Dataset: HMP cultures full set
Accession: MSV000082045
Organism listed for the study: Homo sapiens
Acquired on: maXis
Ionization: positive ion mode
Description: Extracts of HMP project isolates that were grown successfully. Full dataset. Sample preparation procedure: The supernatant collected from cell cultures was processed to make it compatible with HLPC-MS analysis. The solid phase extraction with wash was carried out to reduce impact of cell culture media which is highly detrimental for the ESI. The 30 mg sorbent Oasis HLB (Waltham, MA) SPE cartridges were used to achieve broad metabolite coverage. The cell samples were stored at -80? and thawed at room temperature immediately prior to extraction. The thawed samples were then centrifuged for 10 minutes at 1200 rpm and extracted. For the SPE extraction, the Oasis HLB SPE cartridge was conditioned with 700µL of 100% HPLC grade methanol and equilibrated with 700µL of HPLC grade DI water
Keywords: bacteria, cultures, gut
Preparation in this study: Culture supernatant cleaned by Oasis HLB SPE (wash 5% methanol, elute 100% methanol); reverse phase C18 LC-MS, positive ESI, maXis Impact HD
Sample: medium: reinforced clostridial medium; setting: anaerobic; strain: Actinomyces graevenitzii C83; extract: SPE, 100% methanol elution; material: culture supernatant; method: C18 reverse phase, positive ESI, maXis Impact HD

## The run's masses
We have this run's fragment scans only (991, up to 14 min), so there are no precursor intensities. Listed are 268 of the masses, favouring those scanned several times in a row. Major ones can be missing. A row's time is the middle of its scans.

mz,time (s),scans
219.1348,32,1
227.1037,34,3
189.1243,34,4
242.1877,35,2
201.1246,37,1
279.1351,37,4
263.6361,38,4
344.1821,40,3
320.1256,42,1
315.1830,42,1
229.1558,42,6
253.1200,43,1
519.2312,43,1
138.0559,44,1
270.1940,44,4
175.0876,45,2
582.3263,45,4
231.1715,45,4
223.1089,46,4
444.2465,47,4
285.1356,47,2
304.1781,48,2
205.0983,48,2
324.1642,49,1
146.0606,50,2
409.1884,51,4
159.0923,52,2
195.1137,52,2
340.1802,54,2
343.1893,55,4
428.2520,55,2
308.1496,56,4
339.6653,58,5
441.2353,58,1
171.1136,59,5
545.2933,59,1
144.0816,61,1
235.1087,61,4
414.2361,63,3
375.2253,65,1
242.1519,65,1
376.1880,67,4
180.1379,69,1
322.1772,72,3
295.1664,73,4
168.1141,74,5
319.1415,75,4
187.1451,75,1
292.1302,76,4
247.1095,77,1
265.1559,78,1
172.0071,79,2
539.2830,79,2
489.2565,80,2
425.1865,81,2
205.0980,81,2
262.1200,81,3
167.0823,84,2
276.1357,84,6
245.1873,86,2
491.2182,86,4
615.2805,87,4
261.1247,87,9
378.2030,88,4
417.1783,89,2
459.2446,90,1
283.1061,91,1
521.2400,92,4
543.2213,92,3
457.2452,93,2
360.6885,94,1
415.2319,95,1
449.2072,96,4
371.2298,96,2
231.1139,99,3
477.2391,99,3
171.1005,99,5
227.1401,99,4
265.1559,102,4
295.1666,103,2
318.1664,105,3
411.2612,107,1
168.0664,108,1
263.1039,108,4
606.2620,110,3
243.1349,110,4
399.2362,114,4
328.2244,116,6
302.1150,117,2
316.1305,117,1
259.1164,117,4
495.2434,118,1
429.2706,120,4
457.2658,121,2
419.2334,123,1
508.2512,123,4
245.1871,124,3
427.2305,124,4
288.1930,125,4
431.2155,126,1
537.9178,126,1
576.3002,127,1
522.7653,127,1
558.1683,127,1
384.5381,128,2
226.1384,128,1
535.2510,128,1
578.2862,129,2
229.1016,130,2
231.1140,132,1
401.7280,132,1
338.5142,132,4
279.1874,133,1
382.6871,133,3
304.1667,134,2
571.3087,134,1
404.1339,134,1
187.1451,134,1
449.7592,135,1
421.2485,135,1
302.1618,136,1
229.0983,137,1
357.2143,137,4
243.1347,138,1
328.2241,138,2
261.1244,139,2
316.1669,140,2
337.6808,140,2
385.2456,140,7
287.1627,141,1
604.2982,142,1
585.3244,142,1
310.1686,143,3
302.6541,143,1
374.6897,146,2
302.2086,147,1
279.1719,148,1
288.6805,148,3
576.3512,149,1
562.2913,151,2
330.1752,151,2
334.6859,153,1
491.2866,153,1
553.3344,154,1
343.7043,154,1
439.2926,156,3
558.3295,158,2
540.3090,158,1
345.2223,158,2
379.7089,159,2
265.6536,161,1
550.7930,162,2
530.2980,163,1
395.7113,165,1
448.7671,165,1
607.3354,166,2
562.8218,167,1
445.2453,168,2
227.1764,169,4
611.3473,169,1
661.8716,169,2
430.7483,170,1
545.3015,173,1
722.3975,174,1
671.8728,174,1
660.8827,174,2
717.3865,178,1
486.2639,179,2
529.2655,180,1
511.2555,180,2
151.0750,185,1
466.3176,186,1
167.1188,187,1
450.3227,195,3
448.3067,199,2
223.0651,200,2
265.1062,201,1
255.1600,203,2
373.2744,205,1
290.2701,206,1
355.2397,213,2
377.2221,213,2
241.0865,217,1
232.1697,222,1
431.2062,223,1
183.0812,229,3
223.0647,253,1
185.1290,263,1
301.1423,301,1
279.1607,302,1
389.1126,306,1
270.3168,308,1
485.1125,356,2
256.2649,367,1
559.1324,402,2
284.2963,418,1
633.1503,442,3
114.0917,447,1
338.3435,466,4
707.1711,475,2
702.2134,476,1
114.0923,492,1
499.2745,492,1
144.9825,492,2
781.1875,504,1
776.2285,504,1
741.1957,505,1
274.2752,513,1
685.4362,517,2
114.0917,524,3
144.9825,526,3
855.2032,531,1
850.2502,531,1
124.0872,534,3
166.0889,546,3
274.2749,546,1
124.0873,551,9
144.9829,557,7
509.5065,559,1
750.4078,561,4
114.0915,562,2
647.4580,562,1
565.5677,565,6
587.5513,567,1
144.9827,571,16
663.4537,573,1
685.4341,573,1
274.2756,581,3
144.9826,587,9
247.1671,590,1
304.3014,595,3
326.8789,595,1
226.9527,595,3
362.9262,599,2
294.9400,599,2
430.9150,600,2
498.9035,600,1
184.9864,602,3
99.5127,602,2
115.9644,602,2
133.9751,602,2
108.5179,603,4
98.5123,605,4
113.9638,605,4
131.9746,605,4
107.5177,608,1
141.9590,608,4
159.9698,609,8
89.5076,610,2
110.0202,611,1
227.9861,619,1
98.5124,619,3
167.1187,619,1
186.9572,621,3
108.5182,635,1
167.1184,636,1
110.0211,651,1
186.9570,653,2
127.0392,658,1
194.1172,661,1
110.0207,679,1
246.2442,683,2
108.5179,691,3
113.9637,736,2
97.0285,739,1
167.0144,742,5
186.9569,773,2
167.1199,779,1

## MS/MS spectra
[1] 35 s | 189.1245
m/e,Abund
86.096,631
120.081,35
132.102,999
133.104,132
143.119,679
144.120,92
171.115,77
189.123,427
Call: Level 2: Gly-Leu | C8H16N2O3 | [M+H]+ | CC(C)CC(NC(=O)CN)C(=O)O Isomers are not excluded.
Assigned peaks: 189.123 C8H17N2O3+ precursor; 143.119 C7H15N2O+; 132.102 C6H14NO2+; 86.096 C5H12N+

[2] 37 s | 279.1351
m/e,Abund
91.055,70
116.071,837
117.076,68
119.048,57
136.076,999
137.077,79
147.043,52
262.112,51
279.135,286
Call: Level 2: tyrosyl-proline | C14H18N2O4 | [M+H]+ | NC(Cc1ccc(O)cc1)C(=O)N1CCCC1C(=O)O No standard was run, so an isomer is possible. Class: Organic acids and derivatives / Carboxylic acids and derivatives.
Assigned peaks: 279.135 C14H19N2O4+ precursor; 136.076 C8H10NO+ tyrosine immonium; 116.071 C5H10NO2+ from *N1CCCC1C(=O)O; 91.055 C7H7+ benzyl/tropylium

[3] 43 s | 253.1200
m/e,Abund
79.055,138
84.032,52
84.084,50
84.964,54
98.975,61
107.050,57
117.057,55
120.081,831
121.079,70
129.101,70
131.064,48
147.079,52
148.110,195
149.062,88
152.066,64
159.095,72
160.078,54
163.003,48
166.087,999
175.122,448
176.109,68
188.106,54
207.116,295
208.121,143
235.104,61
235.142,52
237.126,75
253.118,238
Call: [M+H]+ of C12H16N2O4; a weak lead is Ser-phe, NC(CO)C(=O)NC(Cc1ccccc1)C(=O)O or something close to it. (p = 0.58).
Structure candidates for C12H16N2O4 [M+H]+, most likely first: 0.20 Ser-phe, NC(CO)C(=O)NC(Cc1ccccc1)C(=O)O; 0.80 not listed
Assigned peaks: 253.118 C12H17N2O4+ precursor; 166.087 C9H12NO2+; 120.081 C8H10N+; 107.050 C7H7O+; 79.055 C6H7+

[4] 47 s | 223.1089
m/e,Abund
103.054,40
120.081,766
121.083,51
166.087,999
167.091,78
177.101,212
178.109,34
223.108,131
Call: C11H14N2O3, seen as [M+H]+. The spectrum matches Glycyl-L-phenylalanine, NCC(=O)NC(Cc1ccccc1)C(=O)O (MSI level 2). (Organic acids and derivatives > Carboxylic acids and derivatives).
Assigned peaks: 223.108 C11H15N2O3+ precursor; 166.087 C9H12NO2+ from *NC(Cc1ccccc1)C(=O)O; 120.081 C8H10N+ phenylalanine immonium; 103.054 C8H7+

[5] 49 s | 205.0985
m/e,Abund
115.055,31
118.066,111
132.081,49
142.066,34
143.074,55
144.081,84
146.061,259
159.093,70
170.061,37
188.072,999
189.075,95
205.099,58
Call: Neutral formula C11H12N2O2 ([M+H]+); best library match Tryptophan, SMILES NC(Cc1c[nH]c2ccccc12)C(=O)O. Ambiguous: O=C(O)CNCc1c[nH]c2ccccc12 fits too.
Assigned peaks: 205.099 C11H13N2O2+ precursor; 188.072 C11H10NO2+; 170.061 C11H8NO+; 159.093 C10H11N2+; 146.061 C9H8NO+; 144.081 C10H10N+; 142.066 C10H8N+; 132.081 C9H10N+; 118.066 C8H8N+; 115.055 C9H7+

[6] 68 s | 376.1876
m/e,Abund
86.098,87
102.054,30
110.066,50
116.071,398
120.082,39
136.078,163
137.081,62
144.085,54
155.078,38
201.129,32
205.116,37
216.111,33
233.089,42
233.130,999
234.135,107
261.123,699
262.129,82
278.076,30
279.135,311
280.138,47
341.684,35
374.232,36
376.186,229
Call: [M+H]+ of C19H25N3O5; probably Pro-Tyr-Pro, O=C(NC(Cc1ccc(O)cc1)C(=O)N1CCCC1C(=O)O)C1CCCN1 or a near isomer. (p = 0.72).
Assigned peaks: 376.186 C19H26N3O5+ precursor; 279.135 C14H19N2O4+; 261.123 C14H17N2O3+; 233.130 C13H17N2O2+; 116.071 C5H10NO2+

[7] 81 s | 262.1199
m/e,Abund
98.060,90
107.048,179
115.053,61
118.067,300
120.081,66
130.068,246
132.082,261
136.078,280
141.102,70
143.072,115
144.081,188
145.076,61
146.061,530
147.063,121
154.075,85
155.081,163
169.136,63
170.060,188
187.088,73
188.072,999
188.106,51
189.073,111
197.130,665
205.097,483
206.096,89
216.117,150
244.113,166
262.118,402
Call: [M+H]+ of C13H15N3O3; a weak lead is Glycyl-tryptophan, NCC(=O)NC(Cc1c[nH]c2ccccc12)C(=O)O or something close to it. (p = 0.64). Class: Carboxylic acids and derivatives.
Assigned peaks: 262.118 C13H16N3O3+ precursor; 205.097 C11H13N2O2+; 188.106 C12H14NO+; 188.072 C11H10NO2+; 187.088 C11H11N2O+; 170.060 C11H8NO+; 155.081 C7H11N2O2+; 146.061 C9H8NO+; 145.076 C9H9N2+; 144.081 C10H10N+; 143.072 C10H9N+•; 141.102 C7H13N2O+; 132.082 C9H10N+; 120.081 C8H10N+; 118.067 C8H8N+; 107.048 C5H5N3+•; 98.060 C5H8NO+

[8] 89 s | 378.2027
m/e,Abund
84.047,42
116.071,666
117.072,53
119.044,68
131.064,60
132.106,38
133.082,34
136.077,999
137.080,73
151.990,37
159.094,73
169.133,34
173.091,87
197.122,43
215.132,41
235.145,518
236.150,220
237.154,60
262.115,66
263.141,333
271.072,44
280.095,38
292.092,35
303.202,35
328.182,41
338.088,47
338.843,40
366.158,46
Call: [M+H]+ of C19H27N3O5; a weak lead is Tyr-Val-Pro, CC(C)C(NC(=O)C(N)Cc1ccc(O)cc1)C(=O)N1CCCC1C(=O)O or something close to it. (p = 0.66).
Assigned peaks: 263.141 C14H19N2O3+; 235.145 C13H19N2O2+; 136.077 C8H10NO+; 116.071 C5H10NO2+

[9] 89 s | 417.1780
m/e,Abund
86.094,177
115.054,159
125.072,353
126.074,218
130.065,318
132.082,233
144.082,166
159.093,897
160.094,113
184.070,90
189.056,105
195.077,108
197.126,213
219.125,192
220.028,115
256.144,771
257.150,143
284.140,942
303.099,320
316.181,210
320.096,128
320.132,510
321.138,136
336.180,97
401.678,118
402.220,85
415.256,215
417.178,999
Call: [M+H]+ of C20H24N4O6; probably O=C(O)CC(NC(=O)C(Cc1c[nH]c2ccccc12)NC(=O)C1CCCN1)C(=O)O or a near isomer. (p = 0.73).
Assigned peaks: 417.178 C20H25N4O6+ precursor; 316.181 C18H24N2O3+•; 303.099 C15H15N2O5+; 284.140 C16H18N3O2+; 256.144 C15H18N3O+; 197.126 C5H17N4O4+; 195.077 C9H11N2O3+; 189.056 C11H9O3+; 159.093 C10H11N2+; 144.082 C10H10N+; 132.082 C9H10N+; 130.065 C9H8N+; 125.072 C6H9N2O+; 115.054 C9H7+

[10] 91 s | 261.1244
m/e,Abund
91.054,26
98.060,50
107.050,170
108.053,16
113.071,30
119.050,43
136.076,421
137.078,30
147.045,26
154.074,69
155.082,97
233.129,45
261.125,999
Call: Tentative: cyclo(tyrosyl-prolyl) (C14H16N2O3, [M+H]+), O=C1C(Cc2ccc(O)cc2)N=C(O)C2CCCN12, or a close isomer. Class: Organic acids and derivatives > Carboxylic acids and derivatives.
Assigned peaks: 261.125 C14H17N2O3+ precursor; 233.129 C13H17N2O2+; 155.082 C7H11N2O2+; 154.074 C7H10N2O2+•; 147.045 C9H7O2+; 136.076 C8H10NO+; 119.050 C8H7O+; 113.071 C5H9N2O+; 107.050 C7H7O+; 98.060 C5H8NO+; 91.054 C7H7+

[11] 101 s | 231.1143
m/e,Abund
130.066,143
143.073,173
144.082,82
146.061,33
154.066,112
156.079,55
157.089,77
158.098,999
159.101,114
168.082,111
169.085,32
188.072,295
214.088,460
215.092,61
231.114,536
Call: Level 2: Tetrahydroharman-3-carboxylic acid | C13H14N2O2 | [M+H]+ | CC1NC(C(=O)O)Cc2c1[nH]c1ccccc21.
Assigned peaks: 231.114 C13H15N2O2+ precursor; 214.088 C13H12NO2+; 188.072 C11H10NO2+; 168.082 C12H10N+; 158.098 C11H12N+; 154.066 C11H8N+; 146.061 C9H8NO+; 144.082 C10H10N+; 143.073 C10H9N+•; 130.066 C9H8N+ indolylmethyl (quinolinium)

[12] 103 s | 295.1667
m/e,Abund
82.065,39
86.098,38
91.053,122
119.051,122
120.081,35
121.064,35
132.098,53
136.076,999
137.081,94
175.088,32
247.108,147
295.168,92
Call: [M+H]+ of C15H22N2O4. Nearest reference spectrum H-Tyr-Leu-OH, CC(C)CC(NC(=O)C(N)Cc1ccc(O)cc1)C(=O)O; the fit is partial, so an isomer is as likely. The isomer H-Tyr-Ile-OH (CCC(C)C(NC(=O)C(N)Cc1ccc(O)cc1)C(=O)O) fits about as well.
Assigned peaks: 295.168 C15H23N2O4+ precursor; 136.076 C8H10NO+; 121.064 C8H9O+; 91.053 C7H7+

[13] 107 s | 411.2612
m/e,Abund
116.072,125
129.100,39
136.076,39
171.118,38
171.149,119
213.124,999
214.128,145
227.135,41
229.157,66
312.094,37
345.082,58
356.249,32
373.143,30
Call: [M+H]+ of C20H34N4O5; probably CC(C)C(N)C(=O)NC(C(=O)N1CCCC1C(=O)N1CCCC1C(=O)O)C(C)C or a near isomer. (p = 0.73). Class: Polypeptides.
Assigned peaks: 229.157 C11H21N2O3+; 227.135 C6H19N4O5+; 213.124 C10H17N2O3+; 171.149 C9H19N2O+

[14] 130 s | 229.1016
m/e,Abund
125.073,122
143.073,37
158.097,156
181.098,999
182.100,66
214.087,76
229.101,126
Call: [M+H]+ of C10H16N2O2S; a weak lead is cyclo(methionylpropyl), CSCCC1NC(=O)C2CCCN2C1=O or something close to it. (p = 0.64). Class: Carboxylic acids and derivatives.
Assigned peaks: 229.101 C10H17N2O2S+ precursor; 181.098 C9H13N2O2+

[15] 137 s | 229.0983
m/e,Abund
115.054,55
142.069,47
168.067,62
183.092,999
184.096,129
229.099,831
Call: Tentatively CC1=NC(C(=O)O)Cc2c1[nH]c1ccccc21 (C13H12N2O2, [M+H]+). A better scan would help confirm this. (p = 0.53).
Structure candidates for C13H12N2O2 [M+H]+, most likely first: 0.53 CC1=NC(C(=O)O)Cc2c1[nH]c1ccccc21; 0.47 not listed
Assigned peaks: 229.099 C13H13N2O2+ precursor; 183.092 C12H11N2+; 115.054 C9H7+

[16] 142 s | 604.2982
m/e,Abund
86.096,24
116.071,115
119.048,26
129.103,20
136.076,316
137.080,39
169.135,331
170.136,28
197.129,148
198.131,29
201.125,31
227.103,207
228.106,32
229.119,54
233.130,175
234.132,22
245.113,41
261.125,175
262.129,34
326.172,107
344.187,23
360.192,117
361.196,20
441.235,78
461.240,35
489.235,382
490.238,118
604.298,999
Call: [M+H]+ of C29H41N5O9; probably beta-casochemotide-1, CC(C)C(NC(=O)C1CCCN1C(=O)C(N)Cc1ccc(O)cc1)C(=O)NC(CCC(=O)O)C(=O)N1CCCC1C(=O)O or a near isomer. (p = 0.77).
Assigned peaks: 604.298 C29H42N5O9+ precursor; 489.235 C24H33N4O7+; 461.240 C23H33N4O6+; 441.235 C20H33N4O7+; 360.192 C19H26N3O4+; 344.187 C20H26NO4+; 326.172 C15H24N3O5+; 261.125 C14H17N2O3+; 245.113 C10H17N2O5+; 233.130 C13H17N2O2+; 229.119 C10H17N2O4+; 227.103 C10H15N2O4+; 201.125 C9H17N2O3+; 197.129 C10H17N2O2+; 169.135 C9H17N2O+; 136.076 C8H10NO+; 129.103 C6H13N2O+; 116.071 C5H10NO2+; 86.096 C5H12N+

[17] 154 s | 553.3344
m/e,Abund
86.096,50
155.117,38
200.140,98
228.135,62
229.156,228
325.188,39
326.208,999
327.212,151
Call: [M+H]+ of C26H44N6O7; a weak lead is CCC(C)C(NC(=O)C(N)CC(N)=O)C(=O)N1CCCC1C(=O)N1CCCC1C(=O)NC(CC(C)C)C(=O)O or something close to it. (p = 0.53). Class: Polypeptides.
Assigned peaks: 326.208 C16H28N3O4+; 229.156 C11H21N2O3+; 228.135 C10H18N3O3+; 200.140 C9H18N3O2+; 86.096 C5H12N+

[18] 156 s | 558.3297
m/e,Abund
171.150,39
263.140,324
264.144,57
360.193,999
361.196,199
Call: [M+H]+ of C29H43N5O6; probably CC(C)C(N)C(=O)NC(C(=O)N1CCCC1C(=O)N1CCCC1C(=O)NC(Cc1ccccc1)C(=O)O)C(C)C or a near isomer. (p = 0.79). Class: Polypeptides.
Assigned peaks: 360.193 C19H26N3O4+; 263.140 C14H19N2O3+

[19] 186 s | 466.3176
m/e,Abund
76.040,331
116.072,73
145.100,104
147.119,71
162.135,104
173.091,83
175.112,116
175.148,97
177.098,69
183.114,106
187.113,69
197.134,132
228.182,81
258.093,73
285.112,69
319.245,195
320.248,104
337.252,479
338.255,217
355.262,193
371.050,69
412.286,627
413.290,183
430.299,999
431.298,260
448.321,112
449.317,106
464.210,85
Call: [M+H]+ of C26H43NO6; probably glycohyocholic acid, CC(CCC(=O)NCC(=O)O)C1CCC2C3C(O)C(O)C4CC(O)CCC4(C)C3CCC12C or a near isomer. (p = 0.82). Class: Steroids and steroid derivatives.
Structure candidates for C26H43NO6 [M+H]+, most likely first: 0.20 glycohyocholic acid, CC(CCC(=O)NCC(=O)O)C1CCC2C3C(O)C(O)C4CC(O)CCC4(C)C3CCC12C; 0.06 CC(CCC(=O)NCC(=O)O)C1CCC2C3(O)CCC4CC(O)CCC4(C)C3CC(O)C12C; 0.74 not listed
Assigned peaks: 449.317 C26H43NO5+•; 430.299 C26H40NO4+; 412.286 C26H38NO3+; 337.252 C24H33O+; 319.245 C24H31+; 197.134 C15H17+; 187.113 C13H15O+; 175.148 C13H19+; 175.112 C12H15O+; 76.040 C2H6NO2+

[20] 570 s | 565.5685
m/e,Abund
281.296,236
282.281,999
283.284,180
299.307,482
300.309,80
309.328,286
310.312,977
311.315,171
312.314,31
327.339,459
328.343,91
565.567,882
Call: [M+H]+ of C36H72N2O2; probably N-[2-(hexadecanoylamino)ethyl]octadecanamide, CCCCCCCCCCCCCCCCCC(=O)NCCNC(=O)CCCCCCCCCCCCCCC or a near isomer. (p = 0.73). Class: Fatty Acyls.
Assigned peaks: 565.567 C36H73N2O2+ precursor; 327.339 C20H43N2O+; 310.312 C20H40NO+; 309.328 C20H41N2+; 299.307 C18H39N2O+; 282.281 C18H36NO+; 281.296 C18H37N2+

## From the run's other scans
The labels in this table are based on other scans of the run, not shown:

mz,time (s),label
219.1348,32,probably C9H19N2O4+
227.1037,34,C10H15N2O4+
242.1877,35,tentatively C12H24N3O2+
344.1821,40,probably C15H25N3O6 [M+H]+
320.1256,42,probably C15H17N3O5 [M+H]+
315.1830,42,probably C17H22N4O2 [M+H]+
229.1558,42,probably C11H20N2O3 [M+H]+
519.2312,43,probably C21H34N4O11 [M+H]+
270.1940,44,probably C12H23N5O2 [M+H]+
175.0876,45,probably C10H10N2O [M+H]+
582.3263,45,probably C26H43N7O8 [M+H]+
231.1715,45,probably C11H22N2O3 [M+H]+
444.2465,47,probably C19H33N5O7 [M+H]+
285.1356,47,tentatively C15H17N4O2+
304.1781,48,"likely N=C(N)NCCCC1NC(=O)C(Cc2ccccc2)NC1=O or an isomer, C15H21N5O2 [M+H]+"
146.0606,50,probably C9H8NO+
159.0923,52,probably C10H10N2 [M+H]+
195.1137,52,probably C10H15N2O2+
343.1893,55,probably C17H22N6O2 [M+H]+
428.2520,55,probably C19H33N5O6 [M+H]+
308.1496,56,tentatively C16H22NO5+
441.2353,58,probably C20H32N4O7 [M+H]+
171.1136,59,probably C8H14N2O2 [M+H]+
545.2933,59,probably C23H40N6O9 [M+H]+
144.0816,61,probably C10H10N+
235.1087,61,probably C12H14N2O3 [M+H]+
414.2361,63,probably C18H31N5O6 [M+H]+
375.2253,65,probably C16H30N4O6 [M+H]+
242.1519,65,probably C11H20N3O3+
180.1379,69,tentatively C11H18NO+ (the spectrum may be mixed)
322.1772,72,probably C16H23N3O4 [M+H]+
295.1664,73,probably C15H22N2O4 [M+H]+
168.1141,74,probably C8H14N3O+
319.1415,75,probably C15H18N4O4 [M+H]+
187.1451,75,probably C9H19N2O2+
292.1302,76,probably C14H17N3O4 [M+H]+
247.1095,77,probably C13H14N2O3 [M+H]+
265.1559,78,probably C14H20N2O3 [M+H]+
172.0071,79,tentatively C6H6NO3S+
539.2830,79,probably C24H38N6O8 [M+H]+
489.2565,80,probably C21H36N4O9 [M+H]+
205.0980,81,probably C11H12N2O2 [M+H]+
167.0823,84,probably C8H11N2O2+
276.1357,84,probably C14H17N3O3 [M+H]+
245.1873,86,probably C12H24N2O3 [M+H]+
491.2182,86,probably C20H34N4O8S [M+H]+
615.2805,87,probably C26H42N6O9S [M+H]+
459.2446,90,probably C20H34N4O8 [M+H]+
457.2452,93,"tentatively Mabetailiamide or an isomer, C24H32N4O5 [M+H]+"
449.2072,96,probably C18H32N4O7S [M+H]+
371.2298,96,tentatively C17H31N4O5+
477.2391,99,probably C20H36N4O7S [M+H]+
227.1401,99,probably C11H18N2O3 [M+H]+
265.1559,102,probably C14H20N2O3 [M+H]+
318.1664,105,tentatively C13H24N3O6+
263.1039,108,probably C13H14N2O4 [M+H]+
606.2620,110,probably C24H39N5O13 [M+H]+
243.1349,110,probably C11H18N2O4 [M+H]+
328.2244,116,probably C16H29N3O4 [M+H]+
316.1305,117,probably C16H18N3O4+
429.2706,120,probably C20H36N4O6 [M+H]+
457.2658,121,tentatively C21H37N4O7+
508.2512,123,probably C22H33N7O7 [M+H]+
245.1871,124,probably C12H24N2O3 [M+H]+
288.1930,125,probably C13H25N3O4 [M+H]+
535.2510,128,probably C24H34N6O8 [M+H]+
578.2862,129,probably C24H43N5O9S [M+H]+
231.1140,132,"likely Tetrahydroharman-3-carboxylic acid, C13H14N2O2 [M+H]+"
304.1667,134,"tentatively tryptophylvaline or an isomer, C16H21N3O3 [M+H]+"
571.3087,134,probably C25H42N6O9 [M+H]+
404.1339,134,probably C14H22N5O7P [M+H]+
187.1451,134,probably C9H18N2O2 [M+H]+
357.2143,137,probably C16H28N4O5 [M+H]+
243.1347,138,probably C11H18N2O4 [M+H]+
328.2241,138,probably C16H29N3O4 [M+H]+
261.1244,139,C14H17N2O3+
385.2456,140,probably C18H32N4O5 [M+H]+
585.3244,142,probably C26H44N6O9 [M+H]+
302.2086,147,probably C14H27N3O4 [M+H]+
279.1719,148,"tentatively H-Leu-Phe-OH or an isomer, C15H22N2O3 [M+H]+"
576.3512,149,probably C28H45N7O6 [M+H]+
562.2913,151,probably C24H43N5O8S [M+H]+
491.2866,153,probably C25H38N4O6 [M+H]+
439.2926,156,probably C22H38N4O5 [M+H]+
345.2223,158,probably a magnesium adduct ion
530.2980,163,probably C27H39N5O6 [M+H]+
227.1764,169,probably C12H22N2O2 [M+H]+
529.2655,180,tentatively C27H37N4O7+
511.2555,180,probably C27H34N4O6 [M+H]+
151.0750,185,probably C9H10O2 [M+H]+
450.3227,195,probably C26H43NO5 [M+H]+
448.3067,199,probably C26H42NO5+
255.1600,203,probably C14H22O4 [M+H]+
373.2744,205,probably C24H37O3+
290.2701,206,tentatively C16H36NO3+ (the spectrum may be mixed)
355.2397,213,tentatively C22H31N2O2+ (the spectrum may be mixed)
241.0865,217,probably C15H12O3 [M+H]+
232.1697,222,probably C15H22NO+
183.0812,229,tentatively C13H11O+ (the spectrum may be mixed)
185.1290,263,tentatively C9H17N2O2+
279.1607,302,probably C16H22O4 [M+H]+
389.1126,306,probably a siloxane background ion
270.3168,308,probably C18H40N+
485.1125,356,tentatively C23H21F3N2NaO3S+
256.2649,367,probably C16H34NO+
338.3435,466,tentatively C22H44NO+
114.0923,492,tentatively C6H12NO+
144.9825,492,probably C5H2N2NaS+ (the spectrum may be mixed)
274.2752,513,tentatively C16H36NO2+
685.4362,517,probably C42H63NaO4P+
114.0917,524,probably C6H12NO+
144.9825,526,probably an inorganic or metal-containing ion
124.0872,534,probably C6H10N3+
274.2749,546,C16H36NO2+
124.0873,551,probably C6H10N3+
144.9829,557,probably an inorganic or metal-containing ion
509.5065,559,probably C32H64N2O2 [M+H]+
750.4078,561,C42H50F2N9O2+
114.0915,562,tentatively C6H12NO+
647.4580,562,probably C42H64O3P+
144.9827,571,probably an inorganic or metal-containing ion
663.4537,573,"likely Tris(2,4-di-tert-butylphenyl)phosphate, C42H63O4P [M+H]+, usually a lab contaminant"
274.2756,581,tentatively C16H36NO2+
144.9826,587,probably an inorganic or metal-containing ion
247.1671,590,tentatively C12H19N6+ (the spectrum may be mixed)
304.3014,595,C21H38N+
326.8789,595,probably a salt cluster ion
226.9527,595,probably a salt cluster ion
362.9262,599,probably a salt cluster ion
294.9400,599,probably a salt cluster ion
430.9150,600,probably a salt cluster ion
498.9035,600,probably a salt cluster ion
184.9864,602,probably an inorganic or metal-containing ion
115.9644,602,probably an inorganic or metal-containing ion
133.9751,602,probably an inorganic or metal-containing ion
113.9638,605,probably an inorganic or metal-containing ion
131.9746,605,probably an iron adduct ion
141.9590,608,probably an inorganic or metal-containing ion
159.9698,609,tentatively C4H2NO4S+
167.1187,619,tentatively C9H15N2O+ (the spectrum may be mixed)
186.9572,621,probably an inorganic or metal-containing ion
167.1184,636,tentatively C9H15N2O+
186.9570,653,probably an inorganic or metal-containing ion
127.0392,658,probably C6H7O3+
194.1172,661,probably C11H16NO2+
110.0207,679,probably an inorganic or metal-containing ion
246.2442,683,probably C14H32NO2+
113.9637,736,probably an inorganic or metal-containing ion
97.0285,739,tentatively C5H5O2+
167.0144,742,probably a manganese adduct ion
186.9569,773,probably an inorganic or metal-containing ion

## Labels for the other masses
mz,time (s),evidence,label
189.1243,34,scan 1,"putatively Gly-Leu or an isomer, C8H16N2O3 [M+H]+"
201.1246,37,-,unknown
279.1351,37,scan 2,"putatively tyrosyl-proline, C14H18N2O4 [M+H]+"
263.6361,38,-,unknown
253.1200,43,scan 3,"tentatively Ser-phe or an isomer, C12H16N2O4 [M+H]+"
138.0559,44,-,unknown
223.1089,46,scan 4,"putatively Glycyl-L-phenylalanine, C11H14N2O3 [M+H]+"
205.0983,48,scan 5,"putatively Tryptophan or an isomer, C11H12N2O2 [M+H]+"
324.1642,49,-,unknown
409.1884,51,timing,probably [2M+H]+ of the molecule that gives 205.0983 (putatively Tryptophan or an isomer)
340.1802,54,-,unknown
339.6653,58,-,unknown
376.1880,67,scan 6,"likely Pro-Tyr-Pro or an isomer, C19H25N3O5 [M+H]+"
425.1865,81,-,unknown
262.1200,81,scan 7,"tentatively Glycyl-tryptophan or an isomer, C13H15N3O3 [M+H]+"
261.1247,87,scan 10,"tentatively cyclo(tyrosyl-prolyl) or an isomer, C14H16N2O3 [M+H]+"
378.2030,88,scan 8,"tentatively Tyr-Val-Pro or an isomer, C19H27N3O5 [M+H]+"
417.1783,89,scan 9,"likely O=C(O)CC(NC(=O)C(Cc1c[nH]c2ccccc12)NC(=O)C1CCCN1)C(=O)O or an isomer, C20H24N4O6 [M+H]+"
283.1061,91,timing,probably [M+Na]+ of the molecule that gives 261.1247 (tentatively cyclo(tyrosyl-prolyl) or an isomer)
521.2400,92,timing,probably [2M+H]+ of the molecule that gives 261.1247 (tentatively cyclo(tyrosyl-prolyl) or an isomer)
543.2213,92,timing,probably [2M+Na]+ of the molecule that gives 261.1247 (tentatively cyclo(tyrosyl-prolyl) or an isomer)
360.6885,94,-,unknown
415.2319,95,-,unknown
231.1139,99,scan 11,"putatively Tetrahydroharman-3-carboxylic acid, C13H14N2O2 [M+H]+"
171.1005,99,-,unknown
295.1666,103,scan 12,"tentatively H-Tyr-Leu-OH or an isomer, C15H22N2O4 [M+H]+"
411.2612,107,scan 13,"likely CC(C)C(N)C(=O)NC(C(=O)N1CCCC1C(=O)N1CCCC1C(=O)O)C(C)C or an isomer, C20H34N4O5 [M+H]+"
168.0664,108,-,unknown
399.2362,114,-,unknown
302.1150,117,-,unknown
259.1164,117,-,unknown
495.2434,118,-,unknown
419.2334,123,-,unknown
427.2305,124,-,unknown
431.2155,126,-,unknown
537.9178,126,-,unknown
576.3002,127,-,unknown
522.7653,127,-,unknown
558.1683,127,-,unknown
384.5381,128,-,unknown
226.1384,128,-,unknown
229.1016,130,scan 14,"tentatively cyclo(methionylpropyl) or an isomer, C10H16N2O2S [M+H]+"
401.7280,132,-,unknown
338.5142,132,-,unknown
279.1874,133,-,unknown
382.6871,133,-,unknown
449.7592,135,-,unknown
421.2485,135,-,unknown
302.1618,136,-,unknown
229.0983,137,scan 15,"tentatively CC1=NC(C(=O)O)Cc2c1[nH]c1ccccc21, C13H12N2O2 [M+H]+"
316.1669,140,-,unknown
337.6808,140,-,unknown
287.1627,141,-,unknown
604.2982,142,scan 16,"likely beta-casochemotide-1 or an isomer, C29H41N5O9 [M+H]+"
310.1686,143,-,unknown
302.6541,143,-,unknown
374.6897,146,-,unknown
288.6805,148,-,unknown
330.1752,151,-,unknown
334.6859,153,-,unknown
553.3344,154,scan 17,"tentatively CCC(C)C(NC(=O)C(N)CC(N)=O)C(=O)N1CCCC1C(=O)N1CCCC1C(=O)NC(CC(C)C)C(=O)O or an isomer, C26H44N6O7 [M+H]+"
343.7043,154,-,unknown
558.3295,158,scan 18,"likely CC(C)C(N)C(=O)NC(C(=O)N1CCCC1C(=O)N1CCCC1C(=O)NC(Cc1ccccc1)C(=O)O)C(C)C or an isomer, C29H43N5O6 [M+H]+"
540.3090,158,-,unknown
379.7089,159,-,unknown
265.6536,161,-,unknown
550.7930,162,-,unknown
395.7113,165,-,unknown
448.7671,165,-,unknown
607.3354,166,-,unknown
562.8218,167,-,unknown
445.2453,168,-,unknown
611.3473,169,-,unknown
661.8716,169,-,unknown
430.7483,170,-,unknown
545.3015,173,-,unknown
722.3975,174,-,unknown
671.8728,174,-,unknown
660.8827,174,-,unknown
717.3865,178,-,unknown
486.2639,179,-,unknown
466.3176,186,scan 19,"likely glycohyocholic acid or an isomer, C26H43NO6 [M+H]+"
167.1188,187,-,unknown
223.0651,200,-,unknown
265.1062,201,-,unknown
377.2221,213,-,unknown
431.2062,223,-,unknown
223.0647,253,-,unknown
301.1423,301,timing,probably [M+Na]+ of the molecule that gives 279.1607 (C16H22O4)
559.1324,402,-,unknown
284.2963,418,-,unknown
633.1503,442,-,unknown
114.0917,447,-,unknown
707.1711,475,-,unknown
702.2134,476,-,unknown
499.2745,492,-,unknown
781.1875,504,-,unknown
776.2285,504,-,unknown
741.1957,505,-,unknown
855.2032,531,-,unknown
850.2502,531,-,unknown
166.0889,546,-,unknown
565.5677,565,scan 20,"likely N-[2-(hexadecanoylamino)ethyl]octadecanamide or an isomer, C36H72N2O2 [M+H]+, usually a lab contaminant"
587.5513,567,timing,"probably [M+Na]+ of the molecule that gives 565.5677 (likely N-[2-(hexadecanoylamino)ethyl]octadecanamide or an isomer), usually a lab contaminant"
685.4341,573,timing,"probably [M+Na]+ of the molecule that gives 663.4537 (likely Tris(2,4-di-tert-butylphenyl)phosphate), usually a lab contaminant"
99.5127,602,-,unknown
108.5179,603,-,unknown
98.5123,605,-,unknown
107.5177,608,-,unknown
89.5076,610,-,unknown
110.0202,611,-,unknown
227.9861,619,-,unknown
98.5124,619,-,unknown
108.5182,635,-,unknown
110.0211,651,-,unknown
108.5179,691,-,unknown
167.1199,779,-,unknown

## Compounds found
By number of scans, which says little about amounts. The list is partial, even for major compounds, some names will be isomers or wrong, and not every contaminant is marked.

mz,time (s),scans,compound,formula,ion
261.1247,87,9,tentatively cyclo(tyrosyl-prolyl) or an isomer,C14H16N2O3,[M+H]+
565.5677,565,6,"likely N-[2-(hexadecanoylamino)ethyl]octadecanamide or an isomer, usually a lab contaminant",C36H72N2O2,[M+H]+
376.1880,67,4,likely Pro-Tyr-Pro or an isomer,C19H25N3O5,[M+H]+
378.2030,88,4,tentatively Tyr-Val-Pro or an isomer,C19H27N3O5,[M+H]+
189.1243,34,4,putatively Gly-Leu or an isomer,C8H16N2O3,[M+H]+
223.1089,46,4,putatively Glycyl-L-phenylalanine,C11H14N2O3,[M+H]+
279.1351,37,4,putatively tyrosyl-proline,C14H18N2O4,[M+H]+
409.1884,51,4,putatively Tryptophan or an isomer,C11H12N2O2,probably [2M+H]+
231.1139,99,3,putatively Tetrahydroharman-3-carboxylic acid,C13H14N2O2,[M+H]+
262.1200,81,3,tentatively Glycyl-tryptophan or an isomer,C13H15N3O3,[M+H]+
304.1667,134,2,tentatively tryptophylvaline or an isomer,C16H21N3O3,[M+H]+
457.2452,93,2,tentatively Mabetailiamide or an isomer,C24H32N4O5,[M+H]+
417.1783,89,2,likely O=C(O)CC(NC(=O)C(Cc1c[nH]c2ccccc12)NC(=O)C1CCCN1)C(=O)O or an isomer,C20H24N4O6,[M+H]+
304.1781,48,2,likely N=C(N)NCCCC1NC(=O)C(Cc2ccccc2)NC1=O or an isomer,C15H21N5O2,[M+H]+
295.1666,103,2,tentatively H-Tyr-Leu-OH or an isomer,C15H22N2O4,[M+H]+
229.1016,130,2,tentatively cyclo(methionylpropyl) or an isomer,C10H16N2O2S,[M+H]+
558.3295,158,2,likely CC(C)C(N)C(=O)NC(C(=O)N1CCCC1C(=O)N1CCCC1C(=O)NC(Cc1ccccc1)C(=O)O)C(C)C or an isomer,C29H43N5O6,[M+H]+
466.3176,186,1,likely glycohyocholic acid or an isomer,C26H43NO6,[M+H]+
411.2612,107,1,likely CC(C)C(N)C(=O)NC(C(=O)N1CCCC1C(=O)N1CCCC1C(=O)O)C(C)C or an isomer,C20H34N4O5,[M+H]+
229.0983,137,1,tentatively CC1=NC(C(=O)O)Cc2c1[nH]c1ccccc21,C13H12N2O2,[M+H]+
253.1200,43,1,tentatively Ser-phe or an isomer,C12H16N2O4,[M+H]+
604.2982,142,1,likely beta-casochemotide-1 or an isomer,C29H41N5O9,[M+H]+
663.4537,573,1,"likely Tris(2,4-di-tert-butylphenyl)phosphate, usually a lab contaminant",C42H63O4P,[M+H]+
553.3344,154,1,tentatively CCC(C)C(NC(=O)C(N)CC(N)=O)C(=O)N1CCCC1C(=O)N1CCCC1C(=O)NC(CC(C)C)C(=O)O or an isomer,C26H44N6O7,[M+H]+
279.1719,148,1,tentatively H-Leu-Phe-OH or an isomer,C15H22N2O3,[M+H]+